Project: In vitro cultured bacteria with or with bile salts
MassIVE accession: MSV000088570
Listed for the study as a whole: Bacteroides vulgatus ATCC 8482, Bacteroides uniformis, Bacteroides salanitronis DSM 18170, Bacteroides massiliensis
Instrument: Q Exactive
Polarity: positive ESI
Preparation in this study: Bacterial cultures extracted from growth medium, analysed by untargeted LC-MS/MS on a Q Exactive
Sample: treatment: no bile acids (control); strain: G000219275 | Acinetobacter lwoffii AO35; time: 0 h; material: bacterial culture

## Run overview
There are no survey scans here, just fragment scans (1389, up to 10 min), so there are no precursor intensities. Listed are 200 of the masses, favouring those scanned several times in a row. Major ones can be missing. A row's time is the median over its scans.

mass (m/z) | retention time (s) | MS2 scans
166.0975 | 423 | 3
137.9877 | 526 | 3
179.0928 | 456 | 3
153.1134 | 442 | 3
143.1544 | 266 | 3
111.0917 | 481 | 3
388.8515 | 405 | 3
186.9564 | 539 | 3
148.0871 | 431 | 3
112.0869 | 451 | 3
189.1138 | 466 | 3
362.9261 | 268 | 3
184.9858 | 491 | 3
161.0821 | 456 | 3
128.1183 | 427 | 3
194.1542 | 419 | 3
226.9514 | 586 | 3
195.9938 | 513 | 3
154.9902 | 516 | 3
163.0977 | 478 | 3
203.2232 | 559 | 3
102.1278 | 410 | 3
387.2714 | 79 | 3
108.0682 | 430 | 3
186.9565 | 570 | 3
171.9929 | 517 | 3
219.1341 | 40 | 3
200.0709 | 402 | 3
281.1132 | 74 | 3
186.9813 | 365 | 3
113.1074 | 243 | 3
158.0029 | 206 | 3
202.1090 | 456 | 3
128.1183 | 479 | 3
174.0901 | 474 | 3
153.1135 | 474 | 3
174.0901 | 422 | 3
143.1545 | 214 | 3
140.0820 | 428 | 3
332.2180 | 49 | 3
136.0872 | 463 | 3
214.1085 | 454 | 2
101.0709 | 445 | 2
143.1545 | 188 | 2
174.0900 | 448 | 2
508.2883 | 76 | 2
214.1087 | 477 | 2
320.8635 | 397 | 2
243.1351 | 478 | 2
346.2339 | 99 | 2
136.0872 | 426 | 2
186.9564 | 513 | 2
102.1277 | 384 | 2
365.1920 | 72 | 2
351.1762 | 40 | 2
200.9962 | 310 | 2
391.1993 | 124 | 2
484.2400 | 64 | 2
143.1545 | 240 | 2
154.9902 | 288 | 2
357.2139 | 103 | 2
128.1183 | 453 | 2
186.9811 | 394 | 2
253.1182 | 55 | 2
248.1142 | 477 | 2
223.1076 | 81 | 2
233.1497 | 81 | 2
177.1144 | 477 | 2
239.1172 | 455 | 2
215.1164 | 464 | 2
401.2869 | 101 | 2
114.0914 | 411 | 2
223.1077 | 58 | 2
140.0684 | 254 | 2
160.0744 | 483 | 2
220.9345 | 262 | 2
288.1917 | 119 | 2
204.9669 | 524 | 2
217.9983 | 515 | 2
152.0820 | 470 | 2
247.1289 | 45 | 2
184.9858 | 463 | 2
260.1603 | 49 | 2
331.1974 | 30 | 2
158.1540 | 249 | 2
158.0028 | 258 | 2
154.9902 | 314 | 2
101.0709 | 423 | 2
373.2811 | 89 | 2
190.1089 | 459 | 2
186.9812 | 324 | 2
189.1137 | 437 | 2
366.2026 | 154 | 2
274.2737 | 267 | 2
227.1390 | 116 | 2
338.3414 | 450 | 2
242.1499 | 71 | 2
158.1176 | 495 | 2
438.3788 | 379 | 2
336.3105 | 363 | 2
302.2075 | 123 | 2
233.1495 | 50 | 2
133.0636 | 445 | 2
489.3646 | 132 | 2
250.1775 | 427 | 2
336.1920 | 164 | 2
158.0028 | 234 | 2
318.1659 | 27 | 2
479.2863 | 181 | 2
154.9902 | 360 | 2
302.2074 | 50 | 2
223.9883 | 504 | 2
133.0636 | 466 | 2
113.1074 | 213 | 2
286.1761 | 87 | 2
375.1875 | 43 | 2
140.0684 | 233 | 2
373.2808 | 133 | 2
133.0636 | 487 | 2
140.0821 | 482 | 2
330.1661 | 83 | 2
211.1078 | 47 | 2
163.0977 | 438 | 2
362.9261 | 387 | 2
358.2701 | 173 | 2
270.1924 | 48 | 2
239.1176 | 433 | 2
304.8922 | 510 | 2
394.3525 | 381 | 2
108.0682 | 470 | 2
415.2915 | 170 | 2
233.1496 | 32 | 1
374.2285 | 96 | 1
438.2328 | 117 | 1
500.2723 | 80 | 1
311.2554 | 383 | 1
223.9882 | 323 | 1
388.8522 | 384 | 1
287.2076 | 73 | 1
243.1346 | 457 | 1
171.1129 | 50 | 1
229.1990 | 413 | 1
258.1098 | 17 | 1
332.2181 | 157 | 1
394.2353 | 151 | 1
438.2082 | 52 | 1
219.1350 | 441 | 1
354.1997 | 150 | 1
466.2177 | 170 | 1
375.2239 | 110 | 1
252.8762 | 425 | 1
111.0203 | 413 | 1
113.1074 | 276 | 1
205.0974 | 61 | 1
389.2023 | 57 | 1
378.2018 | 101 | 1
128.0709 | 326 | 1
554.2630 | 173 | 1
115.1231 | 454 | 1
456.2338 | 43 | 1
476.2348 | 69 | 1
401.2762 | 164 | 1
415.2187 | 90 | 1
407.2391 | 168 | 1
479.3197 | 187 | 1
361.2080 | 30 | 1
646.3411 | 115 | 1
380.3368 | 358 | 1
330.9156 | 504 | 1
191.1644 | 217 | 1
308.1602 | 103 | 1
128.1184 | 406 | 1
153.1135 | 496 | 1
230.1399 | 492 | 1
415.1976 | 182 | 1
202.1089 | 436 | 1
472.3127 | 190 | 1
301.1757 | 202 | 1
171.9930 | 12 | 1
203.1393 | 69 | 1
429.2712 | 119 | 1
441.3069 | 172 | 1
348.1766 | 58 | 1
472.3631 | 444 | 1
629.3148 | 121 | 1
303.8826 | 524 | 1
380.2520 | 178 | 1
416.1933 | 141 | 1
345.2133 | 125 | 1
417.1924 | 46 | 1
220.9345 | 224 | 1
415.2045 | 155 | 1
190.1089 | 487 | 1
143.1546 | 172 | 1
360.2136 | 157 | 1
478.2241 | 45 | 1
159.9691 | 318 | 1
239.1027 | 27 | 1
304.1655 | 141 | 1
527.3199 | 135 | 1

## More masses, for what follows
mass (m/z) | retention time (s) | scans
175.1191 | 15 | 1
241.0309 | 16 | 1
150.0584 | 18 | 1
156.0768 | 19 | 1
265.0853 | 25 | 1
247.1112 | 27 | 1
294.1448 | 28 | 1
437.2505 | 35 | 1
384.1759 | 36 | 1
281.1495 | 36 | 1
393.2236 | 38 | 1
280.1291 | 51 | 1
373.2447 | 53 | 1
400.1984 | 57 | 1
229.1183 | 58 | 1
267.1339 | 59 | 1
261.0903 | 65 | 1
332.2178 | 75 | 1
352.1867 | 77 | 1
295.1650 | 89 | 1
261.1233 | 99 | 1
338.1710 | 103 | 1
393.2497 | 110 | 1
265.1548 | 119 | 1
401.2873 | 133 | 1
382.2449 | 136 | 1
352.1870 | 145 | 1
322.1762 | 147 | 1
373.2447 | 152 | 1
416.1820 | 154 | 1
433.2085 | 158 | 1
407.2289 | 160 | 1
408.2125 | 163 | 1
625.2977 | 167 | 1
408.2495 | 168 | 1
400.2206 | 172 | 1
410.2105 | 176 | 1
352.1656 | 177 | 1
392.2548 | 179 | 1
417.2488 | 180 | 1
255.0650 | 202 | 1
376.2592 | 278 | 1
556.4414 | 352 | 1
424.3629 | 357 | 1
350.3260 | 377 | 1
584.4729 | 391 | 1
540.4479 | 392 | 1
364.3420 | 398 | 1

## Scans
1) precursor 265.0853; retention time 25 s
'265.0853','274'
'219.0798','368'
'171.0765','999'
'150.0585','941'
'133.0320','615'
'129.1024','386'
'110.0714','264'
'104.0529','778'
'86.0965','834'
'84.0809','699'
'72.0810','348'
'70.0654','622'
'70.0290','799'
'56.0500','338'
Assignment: [M+H]+ of C9H16N2O5S, probably CSCCC(NC(=O)CC(N)C(=O)O)C(=O)O.
Peak formulas, by exact mass:
- 56.0500 C3H6N+
- 70.0290 C3H4NO+
- 70.0654 C4H8N+
- 72.0810 C4H10N+
- 84.0809 C5H10N+
- 86.0965 C5H12N+
- 104.0529 C4H10NS+
- 133.0320 C5H9O2S+
- 150.0585 C5H12NO2S+
- 171.0765 C7H11N2O3+ (loss of C2H6O2S)
- 219.0798 C8H15N2O3S+ (loss of CH2O2)
- 265.0853 C9H17N2O5S+ precursor
Structure candidates for C9H16N2O5S [M+H]+, most likely first:
- 0.76 CSCCC(NC(=O)CC(N)C(=O)O)C(=O)O
- 0.24 other

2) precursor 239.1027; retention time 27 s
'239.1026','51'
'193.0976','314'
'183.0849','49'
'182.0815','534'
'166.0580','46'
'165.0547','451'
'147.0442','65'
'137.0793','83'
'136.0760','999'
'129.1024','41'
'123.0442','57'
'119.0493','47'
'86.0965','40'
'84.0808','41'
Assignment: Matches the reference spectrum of Gly-Tyr. Formula C11H14N2O4, ion [M+H]+, structure NCC(=O)NC(Cc1ccc(O)cc1)C(=O)O. Belongs to Carboxylic acids and derivatives.
Peak formulas, by exact mass:
- 84.0808 C5H10N+
- 86.0965 C5H12N+
- 119.0493 C8H7O+
- 123.0442 C7H7O2+
- 136.0760 C8H10NO+ tyrosine immonium
- 147.0442 C9H7O2+ (loss of C2H8N2O2)
- 165.0547 C9H9O3+ (loss of C2H6N2O)
- 182.0815 C9H12NO3+ (loss of C2H3NO)
- 193.0976 C10H13N2O2+ (loss of CH2O2)
- 239.1026 C11H15N2O4+ precursor

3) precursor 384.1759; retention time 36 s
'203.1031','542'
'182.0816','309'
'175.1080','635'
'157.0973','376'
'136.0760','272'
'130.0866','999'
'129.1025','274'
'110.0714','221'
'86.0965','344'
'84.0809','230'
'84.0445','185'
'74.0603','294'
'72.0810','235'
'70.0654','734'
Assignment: Likely Thr-Thr-Tyr, CC(O)C(N)C(=O)NC(C(=O)NC(Cc1ccc(O)cc1)C(=O)O)C(C)O or a close isomer (C17H25N3O7, [M+H]+).
Peak formulas, by exact mass:
- 70.0654 C4H8N+
- 72.0810 C4H10N+
- 74.0603 C3H8NO+
- 84.0445 C4H6NO+
- 84.0809 C5H10N+
- 86.0965 C5H12N+
- 110.0714 C5H8N3+
- 130.0866 C6H12NO2+
- 136.0760 C8H10NO+
- 157.0973 C7H13N2O2+
- 175.1080 C7H15N2O3+
- 182.0816 C9H12NO3+
- 203.1031 C8H15N2O4+

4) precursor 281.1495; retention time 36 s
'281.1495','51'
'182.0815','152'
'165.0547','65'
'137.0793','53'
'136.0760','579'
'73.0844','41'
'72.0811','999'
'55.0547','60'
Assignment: Neutral formula C14H20N2O4 ([M+H]+); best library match Val-Tyr, SMILES CC(C)C(N)C(=O)NC(Cc1ccc(O)cc1)C(=O)O. No standard was run, so an isomer is possible. (Organic acids and derivatives > Carboxylic acids and derivatives).
Peak formulas, by exact mass:
- 55.0547 C4H7+
- 72.0811 C4H10N+ valine immonium
- 136.0760 C8H10NO+ tyrosine immonium
- 165.0547 C9H9O3+
- 182.0815 C9H12NO3+ (loss of C5H9NO)
- 281.1495 C14H21N2O4+ precursor

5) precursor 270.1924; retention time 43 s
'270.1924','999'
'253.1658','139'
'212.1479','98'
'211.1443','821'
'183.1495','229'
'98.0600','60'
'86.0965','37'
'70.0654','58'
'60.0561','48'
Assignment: [M+H]+ of C12H23N5O2; a weak lead is cyclo(L-Leu-Arg), CC(C)CC1NC(=O)C(CCCNC(=N)N)NC1=O or something close to it. Likely class: Carboxylic acids and derivatives.
Peak formulas, by exact mass:
- 70.0654 C4H8N+
- 86.0965 C5H12N+
- 98.0600 C5H8NO+
- 183.1495 C10H19N2O+ (loss of C2H5N3O)
- 211.1443 C11H19N2O2+ (loss of CH5N3)
- 253.1658 C12H21N4O2+ (loss of NH3)
- 270.1924 C12H24N5O2+ precursor
Structure candidates for C12H23N5O2 [M+H]+, most likely first:
- 0.36 cyclo(L-Leu-Arg), CC(C)CC1NC(=O)C(CCCNC(=N)N)NC1=O
- 0.08 CCC(C)C1NC(=O)C(CCCNC(=N)N)NC1=O (in silico)
- 0.56 other

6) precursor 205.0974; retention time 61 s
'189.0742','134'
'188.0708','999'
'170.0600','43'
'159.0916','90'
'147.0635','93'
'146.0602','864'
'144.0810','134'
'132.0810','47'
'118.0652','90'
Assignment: Tryptophan, C11H12N2O2, [M+H]+, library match (level 2). SMILES NC(Cc1c[nH]c2ccccc12)C(=O)O Ambiguous: O=C(O)CNCc1c[nH]c2ccccc12 fits too. Class: Organoheterocyclic compounds / Indoles and derivatives.
Peak formulas, by exact mass:
- 118.0652 C8H8N+ (loss of C3H5NO2)
- 132.0810 C9H10N+ (loss of C2H3NO2)
- 144.0810 C10H10N+ (loss of CH3NO2)
- 146.0602 C9H8NO+ (loss of C2H5NO)
- 159.0916 C10H11N2+ (loss of CH2O2)
- 170.0600 C11H8NO+ (loss of H2O + NH3)
- 188.0708 C11H10NO2+ (loss of NH3)

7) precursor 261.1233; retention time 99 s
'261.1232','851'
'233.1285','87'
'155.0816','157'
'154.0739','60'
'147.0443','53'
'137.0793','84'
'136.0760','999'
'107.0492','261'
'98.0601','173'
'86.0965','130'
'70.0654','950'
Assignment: C14H16N2O3, seen as [M+H]+. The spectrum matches cyclo(tyrosyl-prolyl), O=C1C(Cc2ccc(O)cc2)N=C(O)C2CCCN12 (MSI level 2). A positional isomer or stereoisomer could give the same spectrum. (Organic acids and derivatives / Carboxylic acids and derivatives).
Peak formulas, by exact mass:
- 70.0654 C4H8N+ pyrrolinium (proline/pyrrolidine immonium)
- 98.0601 C5H8NO+
- 107.0492 C7H7O+ hydroxybenzyl
- 136.0760 C8H10NO+ tyrosine immonium
- 147.0443 C9H7O2+
- 155.0816 C7H11N2O2+
- 233.1285 C13H17N2O2+ (loss of CO)
- 261.1232 C14H17N2O3+ precursor

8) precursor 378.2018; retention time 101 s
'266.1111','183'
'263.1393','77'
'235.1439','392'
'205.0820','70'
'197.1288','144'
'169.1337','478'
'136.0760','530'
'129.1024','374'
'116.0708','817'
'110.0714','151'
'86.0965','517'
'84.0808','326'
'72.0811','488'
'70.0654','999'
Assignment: [M+H]+ of C19H27N3O5; a weak lead is Val-Tyr-Pro, CC(C)C(N)C(=O)NC(Cc1ccc(O)cc1)C(=O)N1CCCC1C(=O)O or something close to it. Likely class: Carboxylic acids and derivatives.
Peak formulas, by exact mass:
- 70.0654 C4H8N+
- 72.0811 C4H10N+
- 84.0808 C5H10N+
- 86.0965 C5H12N+
- 110.0714 C5H8N3+
- 116.0708 C5H10NO2+
- 136.0760 C8H10NO+
- 169.1337 C9H17N2O+
- 197.1288 C10H17N2O2+
- 205.0820 C7H13N2O5+
- 235.1439 C13H19N2O2+
- 263.1393 C14H19N2O3+
Structure candidates for C19H27N3O5 [M+H]+, most likely first:
- 0.25 Val-Tyr-Pro, CC(C)C(N)C(=O)NC(Cc1ccc(O)cc1)C(=O)N1CCCC1C(=O)O
- 0.21 Tyr-Val-Pro, CC(C)C(NC(=O)C(N)Cc1ccc(O)cc1)C(=O)N1CCCC1C(=O)O
- 0.54 other

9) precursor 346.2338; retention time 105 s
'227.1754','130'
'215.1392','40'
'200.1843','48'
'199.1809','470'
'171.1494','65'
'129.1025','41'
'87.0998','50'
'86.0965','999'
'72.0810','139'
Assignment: [M+H]+ of C16H31N3O5; a weak lead is Leu-Leu-Thr, CC(C)CC(N)C(=O)NC(CC(C)C)C(=O)NC(C(=O)O)C(C)O or something close to it. Likely class: Polypeptides.
Peak formulas, by exact mass:
- 72.0810 C4H10N+
- 86.0965 C5H12N+
- 171.1494 C9H19N2O+
- 199.1809 C11H23N2O+
- 215.1392 C10H19N2O3+
- 227.1754 C12H23N2O2+

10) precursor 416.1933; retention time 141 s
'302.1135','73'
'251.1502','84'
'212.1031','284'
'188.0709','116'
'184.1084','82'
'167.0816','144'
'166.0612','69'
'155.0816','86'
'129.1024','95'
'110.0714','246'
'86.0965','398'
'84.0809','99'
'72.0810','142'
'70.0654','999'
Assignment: [M+H]+ of C20H25N5O5; a weak lead is NC(=O)CC(NC(=O)C1CCCN1)C(=O)NC(Cc1c[nH]c2ccccc12)C(=O)O or something close to it. Likely class: Carboxylic acids and derivatives.
Peak formulas, by exact mass:
- 70.0654 C4H8N+
- 72.0810 C4H10N+
- 84.0809 C5H10N+
- 86.0965 C5H12N+
- 110.0714 C5H8N3+
- 155.0816 C7H11N2O2+
- 166.0612 C7H8N3O2+
- 167.0816 C8H11N2O2+
- 184.1084 C8H14N3O2+
- 188.0709 C11H10NO2+
- 212.1031 C9H14N3O3+
- 251.1502 C12H19N4O2+
- 302.1135 C15H16N3O4+

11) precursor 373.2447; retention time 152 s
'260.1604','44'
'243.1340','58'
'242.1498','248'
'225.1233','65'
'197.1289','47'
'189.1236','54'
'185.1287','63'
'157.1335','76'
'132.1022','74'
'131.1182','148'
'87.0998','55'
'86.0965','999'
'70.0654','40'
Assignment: [M+H]+ of C17H32N4O5; a weak lead is Gln-Leu-Ile, CCC(C)C(NC(=O)C(CC(C)C)NC(=O)C(N)CCC(N)=O)C(=O)O or something close to it. Likely class: Carboxylic acids and derivatives.
Peak formulas, by exact mass:
- 70.0654 C4H8N+
- 86.0965 C5H12N+
- 131.1182 C6H15N2O+
- 132.1022 C6H14NO2+
- 157.1335 C8H17N2O+
- 185.1287 C9H17N2O2+
- 189.1236 C8H17N2O3+
- 197.1289 C10H17N2O2+
- 225.1233 C11H17N2O3+
- 242.1498 C11H20N3O3+
- 243.1340 C11H19N2O4+
- 260.1604 C11H22N3O4+

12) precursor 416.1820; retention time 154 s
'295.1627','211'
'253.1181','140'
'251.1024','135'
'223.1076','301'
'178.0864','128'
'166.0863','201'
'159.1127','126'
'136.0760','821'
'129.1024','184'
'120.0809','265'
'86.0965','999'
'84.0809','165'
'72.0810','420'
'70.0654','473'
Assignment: [M+H]+ of C21H25N3O6; a weak lead is Tyr-Ser-Phe, NC(Cc1ccc(O)cc1)C(=O)NC(CO)C(=O)NC(Cc1ccccc1)C(=O)O or something close to it.
Peak formulas, by exact mass:
- 70.0654 C4H8N+
- 72.0810 C4H10N+
- 84.0809 C5H10N+
- 86.0965 C5H12N+
- 120.0809 C8H10N+
- 136.0760 C8H10NO+
- 159.1127 C7H15N2O2+
- 166.0863 C9H12NO2+
- 178.0864 C10H12NO2+
- 223.1076 C11H15N2O3+
- 251.1024 C12H15N2O4+
- 253.1181 C12H17N2O4+
Structure candidates for C21H25N3O6 [M+H]+, most likely first:
- 0.23 Tyr-Ser-Phe, NC(Cc1ccc(O)cc1)C(=O)NC(CO)C(=O)NC(Cc1ccccc1)C(=O)O
- 0.05 Ser-Tyr-Phe, NC(CO)C(=O)NC(Cc1ccc(O)cc1)C(=O)NC(Cc1ccccc1)C(=O)O
- 0.72 other

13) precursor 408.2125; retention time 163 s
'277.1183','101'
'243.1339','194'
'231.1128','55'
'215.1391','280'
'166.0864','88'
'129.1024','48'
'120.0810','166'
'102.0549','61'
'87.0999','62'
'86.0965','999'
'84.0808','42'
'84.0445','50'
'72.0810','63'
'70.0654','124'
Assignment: [M+H]+ of C20H29N3O6; a weak lead is Ile-Glu-Phe, CCC(C)C(N)C(=O)NC(CCC(=O)O)C(=O)NC(Cc1ccccc1)C(=O)O or something close to it.
Peak formulas, by exact mass:
- 70.0654 C4H8N+
- 72.0810 C4H10N+
- 84.0445 C4H6NO+
- 84.0808 C5H10N+
- 86.0965 C5H12N+
- 102.0549 C4H8NO2+
- 120.0810 C8H10N+
- 166.0864 C9H12NO2+
- 215.1391 C10H19N2O3+
- 231.1128 C13H15N2O2+
- 243.1339 C11H19N2O4+
- 277.1183 C14H17N2O4+
Structure candidates for C20H29N3O6 [M+H]+, most likely first:
- 0.34 Ile-Glu-Phe, CCC(C)C(N)C(=O)NC(CCC(=O)O)C(=O)NC(Cc1ccccc1)C(=O)O
- 0.09 Leu-Glu-Phe, CC(C)CC(N)C(=O)NC(CCC(=O)O)C(=O)NC(Cc1ccccc1)C(=O)O
- 0.04 Glu-Ile-Phe, CCC(C)C(NC(=O)C(N)CCC(=O)O)C(=O)NC(Cc1ccccc1)C(=O)O
- 0.53 other

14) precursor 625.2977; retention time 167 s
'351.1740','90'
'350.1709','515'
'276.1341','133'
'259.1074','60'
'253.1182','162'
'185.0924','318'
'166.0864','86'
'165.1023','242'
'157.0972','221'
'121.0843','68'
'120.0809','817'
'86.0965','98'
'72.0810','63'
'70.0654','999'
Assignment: [M+H]+ of C31H40N6O8; a weak lead is NC(=O)CCC(NC(=O)C(N)Cc1ccccc1)C(=O)N1CCCC1C(=O)NC(CO)C(=O)NC(Cc1ccccc1)C(=O)O or something close to it. Likely class: Carboxylic acids and derivatives.
Peak formulas, by exact mass:
- 70.0654 C4H8N+
- 72.0810 C4H10N+
- 86.0965 C5H12N+
- 120.0809 C8H10N+
- 157.0972 C7H13N2O2+
- 165.1023 C9H13N2O+
- 166.0864 C9H12NO2+
- 185.0924 C8H13N2O3+
- 253.1182 C12H17N2O4+
- 259.1074 C14H15N2O3+
- 276.1341 C14H18N3O3+
- 350.1709 C17H24N3O5+

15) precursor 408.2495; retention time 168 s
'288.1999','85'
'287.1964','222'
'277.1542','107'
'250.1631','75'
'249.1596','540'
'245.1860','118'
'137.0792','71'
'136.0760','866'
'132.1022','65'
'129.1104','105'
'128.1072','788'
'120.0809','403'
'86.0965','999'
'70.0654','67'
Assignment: [M+H]+ of C21H33N3O5; a weak lead is Tyr-Leu-Ile, CCC(C)C(NC(=O)C(CC(C)C)NC(=O)C(N)Cc1ccc(O)cc1)C(=O)O or something close to it.
Peak formulas, by exact mass:
- 70.0654 C4H8N+
- 86.0965 C5H12N+
- 120.0809 C8H10N+
- 128.1072 C7H14NO+
- 132.1022 C6H14NO2+
- 136.0760 C8H10NO+
- 245.1860 C12H25N2O3+
- 249.1596 C14H21N2O2+
- 277.1542 C15H21N2O3+
- 287.1964 C14H27N2O4+

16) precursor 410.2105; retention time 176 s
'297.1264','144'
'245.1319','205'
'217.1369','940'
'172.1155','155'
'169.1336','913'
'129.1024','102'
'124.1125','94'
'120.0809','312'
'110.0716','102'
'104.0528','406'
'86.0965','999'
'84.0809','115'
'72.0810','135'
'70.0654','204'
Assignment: [M+H]+ of C20H31N3O4S; a weak lead is Ile-Met-Phe, CCC(C)C(N)C(=O)NC(CCSC)C(=O)NC(Cc1ccccc1)C(=O)O or something close to it. Likely class: Polypeptides.
Peak formulas, by exact mass:
- 70.0654 C4H8N+
- 72.0810 C4H10N+
- 84.0809 C5H10N+
- 86.0965 C5H12N+
- 104.0528 C4H10NS+
- 110.0716 C5H8N3+
- 120.0809 C8H10N+
- 124.1125 C8H14N+
- 169.1336 C9H17N2O+
- 172.1155 C9H18NS+
- 217.1369 C10H21N2OS+
- 297.1264 C14H21N2O3S+
Structure candidates for C20H31N3O4S [M+H]+, most likely first:
- 0.13 Ile-Met-Phe, CCC(C)C(N)C(=O)NC(CCSC)C(=O)NC(Cc1ccccc1)C(=O)O
- 0.07 Leu-Met-Phe, CSCCC(NC(=O)C(N)CC(C)C)C(=O)NC(Cc1ccccc1)C(=O)O
- 0.80 other

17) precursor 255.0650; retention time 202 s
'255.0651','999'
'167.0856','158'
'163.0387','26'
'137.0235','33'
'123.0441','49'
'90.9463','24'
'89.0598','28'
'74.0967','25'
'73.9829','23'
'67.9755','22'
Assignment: [M+H]+ of C15H10O4; a weak lead is Daidzein, O=c1c(-c2ccc(O)cc2)coc2cc(O)ccc12 or something close to it.
Peak formulas, by exact mass:
- 123.0441 C7H7O2+
- 137.0235 C7H5O3+
- 163.0387 C9H7O3+ (loss of C6H4O)
- 167.0856 C13H11+ (loss of C2O4)
- 255.0651 C15H11O4+ precursor
Structure candidates for C15H10O4 [M+H]+, most likely first:
- 0.36 Daidzein, O=c1c(-c2ccc(O)cc2)coc2cc(O)ccc12
- 0.11 Hispidol, O=C1C(=Cc2ccc(O)cc2)Oc2cc(O)ccc21
- 0.04 O=C1C(=Cc2ccccc2O)Oc2cc(O)ccc21
- 0.03 O=C1C(=Cc2ccccc2O)Oc2ccc(O)cc21
- 0.46 other

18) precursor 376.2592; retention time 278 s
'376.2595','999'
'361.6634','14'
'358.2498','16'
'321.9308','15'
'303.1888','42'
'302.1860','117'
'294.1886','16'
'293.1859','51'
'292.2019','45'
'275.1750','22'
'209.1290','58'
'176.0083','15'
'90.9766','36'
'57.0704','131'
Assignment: [M+H]+ of C21H33N3O3, probably CC(C)(C)C(=O)Nc1cc(NC(=O)C(C)(C)C)cc(NC(=O)C(C)(C)C)c1.
Peak formulas, by exact mass:
- 57.0704 C4H9+
- 209.1290 C11H17N2O2+
- 275.1750 C16H23N2O2+
- 292.2019 C16H26N3O2+ (loss of C5H8O)
- 293.1859 C16H25N2O3+ (loss of C5H9N)
- 302.1860 C17H24N3O2+ (loss of C4H10O)
- 358.2498 C21H32N3O2+ (loss of H2O)
- 376.2595 C21H34N3O3+ precursor
Structure candidates for C21H33N3O3 [M+H]+, most likely first:
- 0.74 CC(C)(C)C(=O)Nc1cc(NC(=O)C(C)(C)C)cc(NC(=O)C(C)(C)C)c1
- 0.26 other

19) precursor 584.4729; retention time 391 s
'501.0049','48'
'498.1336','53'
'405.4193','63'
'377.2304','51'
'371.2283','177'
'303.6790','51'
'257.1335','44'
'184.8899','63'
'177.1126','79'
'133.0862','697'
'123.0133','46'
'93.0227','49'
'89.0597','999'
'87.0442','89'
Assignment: [M+NH4]+ of C30H62O9; a weak lead is CCCCCCCCCCCCCCOCCOCCOCCOCCOCCOCCOCCOCCO or something close to it. Likely class: Organooxygen compounds.
Peak formulas, by exact mass:
- 87.0442 C4H7O2+
- 89.0597 C4H9O2+
- 133.0862 C6H13O3+
- 177.1126 C8H17O4+
- 371.2283 C16H35O9+

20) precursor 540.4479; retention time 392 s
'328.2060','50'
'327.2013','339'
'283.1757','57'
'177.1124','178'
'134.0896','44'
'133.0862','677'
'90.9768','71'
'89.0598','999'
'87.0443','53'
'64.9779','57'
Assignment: [M+NH4]+ of C28H58O8; a weak lead is CCCCCCCCCCCCCCOCCOCCOCCOCCOCCOCCOCCO or something close to it. Likely class: Organooxygen compounds.
Peak formulas, by exact mass:
- 87.0443 C4H7O2+
- 283.1757 C12H27O7+
- 327.2013 C14H31O8+

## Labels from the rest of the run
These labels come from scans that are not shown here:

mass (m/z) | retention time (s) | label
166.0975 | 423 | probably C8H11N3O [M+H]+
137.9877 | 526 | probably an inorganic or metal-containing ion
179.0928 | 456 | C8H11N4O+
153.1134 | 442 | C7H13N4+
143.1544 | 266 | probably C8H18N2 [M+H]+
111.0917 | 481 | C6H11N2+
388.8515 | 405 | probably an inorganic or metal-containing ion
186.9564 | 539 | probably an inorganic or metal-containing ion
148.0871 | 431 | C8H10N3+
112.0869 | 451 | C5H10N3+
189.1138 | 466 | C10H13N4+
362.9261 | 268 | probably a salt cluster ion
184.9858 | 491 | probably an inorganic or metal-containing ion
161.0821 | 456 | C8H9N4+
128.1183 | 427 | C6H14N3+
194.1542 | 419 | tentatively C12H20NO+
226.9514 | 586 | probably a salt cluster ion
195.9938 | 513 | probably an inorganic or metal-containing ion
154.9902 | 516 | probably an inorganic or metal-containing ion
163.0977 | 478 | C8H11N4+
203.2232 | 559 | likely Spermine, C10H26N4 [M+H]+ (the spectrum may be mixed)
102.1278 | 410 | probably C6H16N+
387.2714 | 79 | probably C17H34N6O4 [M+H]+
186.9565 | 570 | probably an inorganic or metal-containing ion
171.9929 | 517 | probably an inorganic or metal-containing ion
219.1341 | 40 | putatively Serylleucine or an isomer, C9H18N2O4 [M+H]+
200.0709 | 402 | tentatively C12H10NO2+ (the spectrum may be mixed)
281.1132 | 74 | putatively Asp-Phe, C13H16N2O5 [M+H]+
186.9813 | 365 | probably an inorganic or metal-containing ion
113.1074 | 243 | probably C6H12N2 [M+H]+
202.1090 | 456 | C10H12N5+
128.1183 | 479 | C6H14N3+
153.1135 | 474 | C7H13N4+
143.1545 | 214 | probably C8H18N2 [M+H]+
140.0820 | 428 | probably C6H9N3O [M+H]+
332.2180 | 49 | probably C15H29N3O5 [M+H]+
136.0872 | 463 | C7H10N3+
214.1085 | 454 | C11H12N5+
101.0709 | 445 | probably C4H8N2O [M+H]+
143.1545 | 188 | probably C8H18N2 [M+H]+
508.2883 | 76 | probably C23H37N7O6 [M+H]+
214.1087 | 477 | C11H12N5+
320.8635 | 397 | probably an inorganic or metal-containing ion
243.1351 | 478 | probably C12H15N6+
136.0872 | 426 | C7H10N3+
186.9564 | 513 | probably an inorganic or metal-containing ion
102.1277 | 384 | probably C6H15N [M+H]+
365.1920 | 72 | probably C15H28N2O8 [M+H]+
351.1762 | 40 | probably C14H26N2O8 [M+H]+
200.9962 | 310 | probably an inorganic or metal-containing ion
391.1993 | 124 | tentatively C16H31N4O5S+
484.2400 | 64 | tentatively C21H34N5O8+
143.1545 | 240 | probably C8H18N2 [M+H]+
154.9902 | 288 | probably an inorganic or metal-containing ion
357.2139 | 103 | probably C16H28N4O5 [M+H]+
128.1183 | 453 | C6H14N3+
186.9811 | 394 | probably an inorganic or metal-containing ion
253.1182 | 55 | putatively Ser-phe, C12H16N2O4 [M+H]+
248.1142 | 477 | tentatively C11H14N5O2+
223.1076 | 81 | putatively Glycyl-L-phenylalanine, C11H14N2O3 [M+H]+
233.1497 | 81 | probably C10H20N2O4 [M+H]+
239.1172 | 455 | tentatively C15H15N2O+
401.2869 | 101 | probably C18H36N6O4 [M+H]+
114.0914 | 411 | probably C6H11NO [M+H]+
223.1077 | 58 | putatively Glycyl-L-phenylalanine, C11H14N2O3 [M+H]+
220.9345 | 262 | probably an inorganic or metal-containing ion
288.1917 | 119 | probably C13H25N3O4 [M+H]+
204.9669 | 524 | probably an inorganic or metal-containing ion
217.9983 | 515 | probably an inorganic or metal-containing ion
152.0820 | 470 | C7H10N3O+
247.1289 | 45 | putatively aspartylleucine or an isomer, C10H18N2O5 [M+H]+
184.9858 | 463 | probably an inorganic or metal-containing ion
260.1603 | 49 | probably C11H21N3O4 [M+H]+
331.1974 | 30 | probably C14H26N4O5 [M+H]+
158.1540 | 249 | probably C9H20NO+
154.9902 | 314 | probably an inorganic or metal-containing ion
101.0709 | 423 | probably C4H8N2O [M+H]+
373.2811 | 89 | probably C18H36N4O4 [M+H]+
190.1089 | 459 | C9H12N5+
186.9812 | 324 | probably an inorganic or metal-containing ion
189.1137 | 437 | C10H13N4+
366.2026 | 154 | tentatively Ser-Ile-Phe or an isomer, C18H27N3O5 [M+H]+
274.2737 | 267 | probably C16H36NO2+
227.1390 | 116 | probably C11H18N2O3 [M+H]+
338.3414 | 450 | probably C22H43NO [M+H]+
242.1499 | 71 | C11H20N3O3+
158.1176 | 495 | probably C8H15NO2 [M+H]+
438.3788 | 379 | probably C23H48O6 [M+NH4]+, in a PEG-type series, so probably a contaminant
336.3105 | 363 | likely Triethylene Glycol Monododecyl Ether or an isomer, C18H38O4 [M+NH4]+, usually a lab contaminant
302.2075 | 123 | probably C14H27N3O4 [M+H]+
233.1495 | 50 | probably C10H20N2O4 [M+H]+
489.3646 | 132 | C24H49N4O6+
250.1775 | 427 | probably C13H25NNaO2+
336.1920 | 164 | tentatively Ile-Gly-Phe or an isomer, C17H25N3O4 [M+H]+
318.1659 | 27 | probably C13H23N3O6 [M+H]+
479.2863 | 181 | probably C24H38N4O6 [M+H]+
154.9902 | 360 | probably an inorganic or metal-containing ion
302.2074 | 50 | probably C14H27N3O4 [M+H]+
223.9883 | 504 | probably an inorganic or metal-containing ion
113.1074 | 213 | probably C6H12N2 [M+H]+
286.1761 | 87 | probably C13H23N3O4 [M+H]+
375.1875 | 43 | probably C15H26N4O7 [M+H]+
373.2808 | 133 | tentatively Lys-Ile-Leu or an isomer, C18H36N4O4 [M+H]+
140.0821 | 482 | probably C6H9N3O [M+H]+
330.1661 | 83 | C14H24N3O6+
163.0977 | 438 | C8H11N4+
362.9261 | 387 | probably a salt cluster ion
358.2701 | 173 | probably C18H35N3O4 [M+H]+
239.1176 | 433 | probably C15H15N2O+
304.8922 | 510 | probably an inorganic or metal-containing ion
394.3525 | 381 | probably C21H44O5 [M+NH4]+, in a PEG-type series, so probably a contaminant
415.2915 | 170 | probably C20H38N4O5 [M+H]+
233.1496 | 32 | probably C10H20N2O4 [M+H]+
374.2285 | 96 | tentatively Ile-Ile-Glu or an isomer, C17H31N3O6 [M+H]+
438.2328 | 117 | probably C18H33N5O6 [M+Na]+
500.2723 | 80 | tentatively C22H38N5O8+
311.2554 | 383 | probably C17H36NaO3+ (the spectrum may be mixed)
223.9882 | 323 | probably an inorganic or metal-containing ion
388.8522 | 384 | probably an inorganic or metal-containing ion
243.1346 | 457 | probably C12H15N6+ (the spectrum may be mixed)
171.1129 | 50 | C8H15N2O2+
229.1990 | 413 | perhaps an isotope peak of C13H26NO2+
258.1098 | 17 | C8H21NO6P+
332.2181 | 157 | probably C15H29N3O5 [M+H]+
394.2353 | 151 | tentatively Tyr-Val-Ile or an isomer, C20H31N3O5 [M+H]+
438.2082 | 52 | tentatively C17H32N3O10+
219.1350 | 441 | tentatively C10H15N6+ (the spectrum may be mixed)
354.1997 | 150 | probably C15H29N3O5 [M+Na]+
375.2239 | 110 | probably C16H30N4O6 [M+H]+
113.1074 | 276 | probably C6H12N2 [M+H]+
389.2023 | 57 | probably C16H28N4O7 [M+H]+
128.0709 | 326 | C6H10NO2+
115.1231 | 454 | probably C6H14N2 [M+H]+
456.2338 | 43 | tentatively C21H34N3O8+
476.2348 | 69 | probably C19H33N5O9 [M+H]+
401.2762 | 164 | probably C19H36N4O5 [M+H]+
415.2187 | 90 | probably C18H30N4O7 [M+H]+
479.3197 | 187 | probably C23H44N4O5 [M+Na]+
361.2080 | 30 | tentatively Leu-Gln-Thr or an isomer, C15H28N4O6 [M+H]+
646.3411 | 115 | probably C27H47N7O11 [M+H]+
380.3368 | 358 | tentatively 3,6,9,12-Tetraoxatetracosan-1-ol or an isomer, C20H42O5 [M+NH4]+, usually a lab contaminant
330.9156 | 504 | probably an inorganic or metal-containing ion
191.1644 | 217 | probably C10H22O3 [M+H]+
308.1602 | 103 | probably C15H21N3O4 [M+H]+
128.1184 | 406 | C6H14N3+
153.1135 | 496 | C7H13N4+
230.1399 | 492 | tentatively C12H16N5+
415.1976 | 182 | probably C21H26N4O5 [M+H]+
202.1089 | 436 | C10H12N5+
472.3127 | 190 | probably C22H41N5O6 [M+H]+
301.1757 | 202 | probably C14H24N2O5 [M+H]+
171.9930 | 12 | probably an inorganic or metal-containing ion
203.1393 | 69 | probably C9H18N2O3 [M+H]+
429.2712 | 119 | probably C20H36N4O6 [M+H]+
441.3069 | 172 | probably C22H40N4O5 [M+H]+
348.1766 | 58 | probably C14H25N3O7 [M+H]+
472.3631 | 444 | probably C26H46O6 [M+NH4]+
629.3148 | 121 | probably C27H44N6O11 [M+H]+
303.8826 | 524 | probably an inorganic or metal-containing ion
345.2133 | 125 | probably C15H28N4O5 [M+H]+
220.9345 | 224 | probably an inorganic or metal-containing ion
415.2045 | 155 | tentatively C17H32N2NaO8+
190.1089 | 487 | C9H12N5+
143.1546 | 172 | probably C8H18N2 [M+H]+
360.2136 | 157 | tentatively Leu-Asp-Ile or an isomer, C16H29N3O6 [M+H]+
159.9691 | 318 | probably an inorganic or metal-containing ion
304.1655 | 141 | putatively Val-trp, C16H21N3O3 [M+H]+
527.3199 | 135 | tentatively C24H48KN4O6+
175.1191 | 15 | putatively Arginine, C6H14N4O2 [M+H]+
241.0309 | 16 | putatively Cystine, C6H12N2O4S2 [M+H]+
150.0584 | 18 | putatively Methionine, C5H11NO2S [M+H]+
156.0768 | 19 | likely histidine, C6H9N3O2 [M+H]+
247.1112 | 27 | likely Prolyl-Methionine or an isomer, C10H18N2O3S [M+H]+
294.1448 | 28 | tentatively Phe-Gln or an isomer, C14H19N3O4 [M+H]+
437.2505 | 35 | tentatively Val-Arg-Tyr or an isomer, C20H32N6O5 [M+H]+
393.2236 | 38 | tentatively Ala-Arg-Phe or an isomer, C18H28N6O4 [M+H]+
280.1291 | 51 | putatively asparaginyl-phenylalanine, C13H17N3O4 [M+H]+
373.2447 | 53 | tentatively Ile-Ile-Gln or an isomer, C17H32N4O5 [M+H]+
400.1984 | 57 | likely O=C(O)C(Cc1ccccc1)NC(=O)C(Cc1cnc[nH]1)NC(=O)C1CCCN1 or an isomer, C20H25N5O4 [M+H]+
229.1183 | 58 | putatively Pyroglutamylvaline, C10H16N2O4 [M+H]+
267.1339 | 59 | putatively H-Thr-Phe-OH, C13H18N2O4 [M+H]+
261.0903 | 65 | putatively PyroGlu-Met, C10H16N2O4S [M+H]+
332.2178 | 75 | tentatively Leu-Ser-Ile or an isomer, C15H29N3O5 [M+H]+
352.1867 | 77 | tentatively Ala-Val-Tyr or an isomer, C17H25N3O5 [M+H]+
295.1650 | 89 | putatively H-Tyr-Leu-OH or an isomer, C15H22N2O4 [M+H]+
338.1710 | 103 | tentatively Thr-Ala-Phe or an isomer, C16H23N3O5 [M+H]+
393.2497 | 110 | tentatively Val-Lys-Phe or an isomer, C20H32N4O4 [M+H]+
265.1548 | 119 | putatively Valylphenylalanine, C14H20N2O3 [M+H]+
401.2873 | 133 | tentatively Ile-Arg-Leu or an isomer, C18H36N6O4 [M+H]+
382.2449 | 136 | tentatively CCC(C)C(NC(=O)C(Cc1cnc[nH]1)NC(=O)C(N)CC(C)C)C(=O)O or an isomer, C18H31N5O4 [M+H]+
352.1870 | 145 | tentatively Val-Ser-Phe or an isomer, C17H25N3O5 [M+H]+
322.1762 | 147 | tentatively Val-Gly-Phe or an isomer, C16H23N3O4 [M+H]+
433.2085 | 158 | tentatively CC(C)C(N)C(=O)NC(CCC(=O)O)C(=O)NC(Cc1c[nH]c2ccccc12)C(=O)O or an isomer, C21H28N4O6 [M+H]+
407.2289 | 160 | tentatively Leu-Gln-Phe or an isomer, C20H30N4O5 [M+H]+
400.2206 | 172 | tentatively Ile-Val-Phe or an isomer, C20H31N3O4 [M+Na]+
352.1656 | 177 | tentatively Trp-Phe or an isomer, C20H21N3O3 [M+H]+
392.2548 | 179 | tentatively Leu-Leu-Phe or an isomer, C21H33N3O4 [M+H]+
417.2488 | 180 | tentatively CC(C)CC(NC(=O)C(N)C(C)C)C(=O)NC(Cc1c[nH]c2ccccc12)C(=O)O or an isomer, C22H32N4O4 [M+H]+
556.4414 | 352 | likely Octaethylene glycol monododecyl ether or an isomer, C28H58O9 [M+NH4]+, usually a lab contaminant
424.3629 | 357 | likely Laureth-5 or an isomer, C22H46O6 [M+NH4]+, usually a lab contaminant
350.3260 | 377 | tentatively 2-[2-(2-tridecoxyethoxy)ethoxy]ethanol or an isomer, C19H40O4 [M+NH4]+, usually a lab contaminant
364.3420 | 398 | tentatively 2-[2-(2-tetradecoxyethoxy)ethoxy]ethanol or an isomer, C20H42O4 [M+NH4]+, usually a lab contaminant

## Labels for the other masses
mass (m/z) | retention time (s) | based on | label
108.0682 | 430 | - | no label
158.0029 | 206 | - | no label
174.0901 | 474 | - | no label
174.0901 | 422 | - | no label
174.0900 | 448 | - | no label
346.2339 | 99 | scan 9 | tentatively Leu-Leu-Thr or an isomer, C16H31N3O5 [M+H]+
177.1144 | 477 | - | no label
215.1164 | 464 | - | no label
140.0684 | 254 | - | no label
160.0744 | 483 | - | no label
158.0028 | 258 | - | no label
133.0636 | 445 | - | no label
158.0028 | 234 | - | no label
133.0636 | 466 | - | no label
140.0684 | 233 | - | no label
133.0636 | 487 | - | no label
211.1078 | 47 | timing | probably [M+H-2H2O]+ of the molecule that gives 247.1289 (putatively aspartylleucine or an isomer)
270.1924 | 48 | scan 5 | tentatively cyclo(L-Leu-Arg) or an isomer, C12H23N5O2 [M+H]+
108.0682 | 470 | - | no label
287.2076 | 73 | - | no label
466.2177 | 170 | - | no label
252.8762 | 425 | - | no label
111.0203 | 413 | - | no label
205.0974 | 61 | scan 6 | putatively Tryptophan or an isomer, C11H12N2O2 [M+H]+
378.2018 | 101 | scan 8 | tentatively Val-Tyr-Pro or an isomer, C19H27N3O5 [M+H]+
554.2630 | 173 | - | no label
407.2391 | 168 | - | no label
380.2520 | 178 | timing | probably [M+Na]+ of the molecule that gives 358.2701 (C18H35N3O4)
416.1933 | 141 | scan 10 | tentatively NC(=O)CC(NC(=O)C1CCCN1)C(=O)NC(Cc1c[nH]c2ccccc12)C(=O)O or an isomer, C20H25N5O5 [M+H]+
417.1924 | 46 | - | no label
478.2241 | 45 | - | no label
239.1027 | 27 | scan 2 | putatively Gly-Tyr, C11H14N2O4 [M+H]+
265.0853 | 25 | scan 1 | likely CSCCC(NC(=O)CC(N)C(=O)O)C(=O)O, C9H16N2O5S [M+H]+
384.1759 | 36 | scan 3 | likely Thr-Thr-Tyr or an isomer, C17H25N3O7 [M+H]+
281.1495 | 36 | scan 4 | putatively Val-Tyr, C14H20N2O4 [M+H]+
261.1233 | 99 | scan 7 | putatively cyclo(tyrosyl-prolyl), C14H16N2O3 [M+H]+
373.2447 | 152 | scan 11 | tentatively Gln-Leu-Ile or an isomer, C17H32N4O5 [M+H]+
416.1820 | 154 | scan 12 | tentatively Tyr-Ser-Phe or an isomer, C21H25N3O6 [M+H]+
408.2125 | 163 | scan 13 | tentatively Ile-Glu-Phe or an isomer, C20H29N3O6 [M+H]+
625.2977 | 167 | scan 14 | tentatively NC(=O)CCC(NC(=O)C(N)Cc1ccccc1)C(=O)N1CCCC1C(=O)NC(CO)C(=O)NC(Cc1ccccc1)C(=O)O or an isomer, C31H40N6O8 [M+H]+
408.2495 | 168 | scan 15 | tentatively Tyr-Leu-Ile or an isomer, C21H33N3O5 [M+H]+
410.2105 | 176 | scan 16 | tentatively Ile-Met-Phe or an isomer, C20H31N3O4S [M+H]+
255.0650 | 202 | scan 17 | tentatively Daidzein or an isomer, C15H10O4 [M+H]+
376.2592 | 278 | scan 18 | likely CC(C)(C)C(=O)Nc1cc(NC(=O)C(C)(C)C)cc(NC(=O)C(C)(C)C)c1, C21H33N3O3 [M+H]+, usually a lab contaminant
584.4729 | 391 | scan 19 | tentatively CCCCCCCCCCCCCCOCCOCCOCCOCCOCCOCCOCCOCCO or an isomer, C30H62O9 [M+NH4]+, usually a lab contaminant
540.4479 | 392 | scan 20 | tentatively CCCCCCCCCCCCCCOCCOCCOCCOCCOCCOCCOCCO or an isomer, C28H58O8 [M+NH4]+, usually a lab contaminant

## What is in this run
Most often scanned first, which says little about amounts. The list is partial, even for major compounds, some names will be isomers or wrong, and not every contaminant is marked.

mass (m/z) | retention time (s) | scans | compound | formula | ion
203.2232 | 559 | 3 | likely Spermine (the spectrum may be mixed) | C10H26N4 | [M+H]+
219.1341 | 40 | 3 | putatively Serylleucine or an isomer | C9H18N2O4 | [M+H]+
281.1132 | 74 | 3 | putatively Asp-Phe | C13H16N2O5 | [M+H]+
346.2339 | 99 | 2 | tentatively Leu-Leu-Thr or an isomer | C16H31N3O5 | [M+H]+
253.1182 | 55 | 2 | putatively Ser-phe | C12H16N2O4 | [M+H]+
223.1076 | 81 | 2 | putatively Glycyl-L-phenylalanine | C11H14N2O3 | [M+H]+
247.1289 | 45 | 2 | putatively aspartylleucine or an isomer | C10H18N2O5 | [M+H]+
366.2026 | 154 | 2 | tentatively Ser-Ile-Phe or an isomer | C18H27N3O5 | [M+H]+
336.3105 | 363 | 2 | likely Triethylene Glycol Monododecyl Ether or an isomer, usually a lab contaminant | C18H38O4 | [M+NH4]+
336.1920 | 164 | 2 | tentatively Ile-Gly-Phe or an isomer | C17H25N3O4 | [M+H]+
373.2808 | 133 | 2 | tentatively Lys-Ile-Leu or an isomer | C18H36N4O4 | [M+H]+
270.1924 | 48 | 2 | tentatively cyclo(L-Leu-Arg) or an isomer | C12H23N5O2 | [M+H]+
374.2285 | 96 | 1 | tentatively Ile-Ile-Glu or an isomer | C17H31N3O6 | [M+H]+
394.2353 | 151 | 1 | tentatively Tyr-Val-Ile or an isomer | C20H31N3O5 | [M+H]+
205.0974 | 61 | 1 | putatively Tryptophan or an isomer | C11H12N2O2 | [M+H]+
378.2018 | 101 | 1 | tentatively Val-Tyr-Pro or an isomer | C19H27N3O5 | [M+H]+
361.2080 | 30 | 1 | tentatively Leu-Gln-Thr or an isomer | C15H28N4O6 | [M+H]+
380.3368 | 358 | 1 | tentatively 3,6,9,12-Tetraoxatetracosan-1-ol or an isomer, usually a lab contaminant | C20H42O5 | [M+NH4]+
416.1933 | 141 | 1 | tentatively NC(=O)CC(NC(=O)C1CCCN1)C(=O)NC(Cc1c[nH]c2ccccc12)C(=O)O or an isomer | C20H25N5O5 | [M+H]+
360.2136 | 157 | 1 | tentatively Leu-Asp-Ile or an isomer | C16H29N3O6 | [M+H]+
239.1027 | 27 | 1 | putatively Gly-Tyr | C11H14N2O4 | [M+H]+
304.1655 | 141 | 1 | putatively Val-trp | C16H21N3O3 | [M+H]+
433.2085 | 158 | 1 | tentatively CC(C)C(N)C(=O)NC(CCC(=O)O)C(=O)NC(Cc1c[nH]c2ccccc12)C(=O)O or an isomer | C21H28N4O6 | [M+H]+
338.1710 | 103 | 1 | tentatively Thr-Ala-Phe or an isomer | C16H23N3O5 | [M+H]+
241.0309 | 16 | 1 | putatively Cystine | C6H12N2O4S2 | [M+H]+
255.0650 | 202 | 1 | tentatively Daidzein or an isomer | C15H10O4 | [M+H]+
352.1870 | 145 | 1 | tentatively Val-Ser-Phe or an isomer | C17H25N3O5 | [M+H]+
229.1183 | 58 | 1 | putatively Pyroglutamylvaline | C10H16N2O4 | [M+H]+
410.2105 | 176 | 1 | tentatively Ile-Met-Phe or an isomer | C20H31N3O4S | [M+H]+
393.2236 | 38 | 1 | tentatively Ala-Arg-Phe or an isomer | C18H28N6O4 | [M+H]+
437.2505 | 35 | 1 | tentatively Val-Arg-Tyr or an isomer | C20H32N6O5 | [M+H]+
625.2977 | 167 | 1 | tentatively NC(=O)CCC(NC(=O)C(N)Cc1ccccc1)C(=O)N1CCCC1C(=O)NC(CO)C(=O)NC(Cc1ccccc1)C(=O)O or an isomer | C31H40N6O8 | [M+H]+
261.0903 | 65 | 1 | putatively PyroGlu-Met | C10H16N2O4S | [M+H]+
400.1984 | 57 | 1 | likely O=C(O)C(Cc1ccccc1)NC(=O)C(Cc1cnc[nH]1)NC(=O)C1CCCN1 or an isomer | C20H25N5O4 | [M+H]+
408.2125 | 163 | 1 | tentatively Ile-Glu-Phe or an isomer | C20H29N3O6 | [M+H]+
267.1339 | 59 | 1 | putatively H-Thr-Phe-OH | C13H18N2O4 | [M+H]+
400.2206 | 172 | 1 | tentatively Ile-Val-Phe or an isomer | C20H31N3O4 | [M+Na]+
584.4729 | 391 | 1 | tentatively CCCCCCCCCCCCCCOCCOCCOCCOCCOCCOCCOCCOCCO or an isomer, usually a lab contaminant | C30H62O9 | [M+NH4]+
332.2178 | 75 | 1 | tentatively Leu-Ser-Ile or an isomer | C15H29N3O5 | [M+H]+
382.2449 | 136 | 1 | tentatively CCC(C)C(NC(=O)C(Cc1cnc[nH]1)NC(=O)C(N)CC(C)C)C(=O)O or an isomer | C18H31N5O4 | [M+H]+
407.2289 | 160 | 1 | tentatively Leu-Gln-Phe or an isomer | C20H30N4O5 | [M+H]+
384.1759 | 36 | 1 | likely Thr-Thr-Tyr or an isomer | C17H25N3O7 | [M+H]+
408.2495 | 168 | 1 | tentatively Tyr-Leu-Ile or an isomer | C21H33N3O5 | [M+H]+
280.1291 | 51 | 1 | putatively asparaginyl-phenylalanine | C13H17N3O4 | [M+H]+
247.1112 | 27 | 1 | likely Prolyl-Methionine or an isomer | C10H18N2O3S | [M+H]+
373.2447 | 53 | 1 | tentatively Ile-Ile-Gln or an isomer | C17H32N4O5 | [M+H]+
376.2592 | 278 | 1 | likely CC(C)(C)C(=O)Nc1cc(NC(=O)C(C)(C)C)cc(NC(=O)C(C)(C)C)c1, usually a lab contaminant | C21H33N3O3 | [M+H]+
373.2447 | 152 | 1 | tentatively Gln-Leu-Ile or an isomer | C17H32N4O5 | [M+H]+
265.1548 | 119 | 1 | putatively Valylphenylalanine | C14H20N2O3 | [M+H]+
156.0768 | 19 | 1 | likely histidine | C6H9N3O2 | [M+H]+
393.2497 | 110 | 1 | tentatively Val-Lys-Phe or an isomer | C20H32N4O4 | [M+H]+
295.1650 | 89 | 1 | putatively H-Tyr-Leu-OH or an isomer | C15H22N2O4 | [M+H]+
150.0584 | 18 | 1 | putatively Methionine | C5H11NO2S | [M+H]+
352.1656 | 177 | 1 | tentatively Trp-Phe or an isomer | C20H21N3O3 | [M+H]+
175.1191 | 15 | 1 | putatively Arginine | C6H14N4O2 | [M+H]+
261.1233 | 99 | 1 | putatively cyclo(tyrosyl-prolyl) | C14H16N2O3 | [M+H]+
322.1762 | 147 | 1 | tentatively Val-Gly-Phe or an isomer | C16H23N3O4 | [M+H]+
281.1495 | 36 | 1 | putatively Val-Tyr | C14H20N2O4 | [M+H]+
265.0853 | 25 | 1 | likely CSCCC(NC(=O)CC(N)C(=O)O)C(=O)O | C9H16N2O5S | [M+H]+
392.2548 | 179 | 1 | tentatively Leu-Leu-Phe or an isomer | C21H33N3O4 | [M+H]+
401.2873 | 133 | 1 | tentatively Ile-Arg-Leu or an isomer | C18H36N6O4 | [M+H]+
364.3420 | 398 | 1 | tentatively 2-[2-(2-tetradecoxyethoxy)ethoxy]ethanol or an isomer, usually a lab contaminant | C20H42O4 | [M+NH4]+
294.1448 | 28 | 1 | tentatively Phe-Gln or an isomer | C14H19N3O4 | [M+H]+
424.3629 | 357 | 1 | likely Laureth-5 or an isomer, usually a lab contaminant | C22H46O6 | [M+NH4]+
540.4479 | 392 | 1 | tentatively CCCCCCCCCCCCCCOCCOCCOCCOCCOCCOCCOCCO or an isomer, usually a lab contaminant | C28H58O8 | [M+NH4]+
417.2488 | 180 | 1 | tentatively CC(C)CC(NC(=O)C(N)C(C)C)C(=O)NC(Cc1c[nH]c2ccccc12)C(=O)O or an isomer | C22H32N4O4 | [M+H]+
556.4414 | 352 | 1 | likely Octaethylene glycol monododecyl ether or an isomer, usually a lab contaminant | C28H58O9 | [M+NH4]+
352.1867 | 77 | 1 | tentatively Ala-Val-Tyr or an isomer | C17H25N3O5 | [M+H]+
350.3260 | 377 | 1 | tentatively 2-[2-(2-tridecoxyethoxy)ethoxy]ethanol or an isomer, usually a lab contaminant | C19H40O4 | [M+NH4]+
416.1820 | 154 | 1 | tentatively Tyr-Ser-Phe or an isomer | C21H25N3O6 | [M+H]+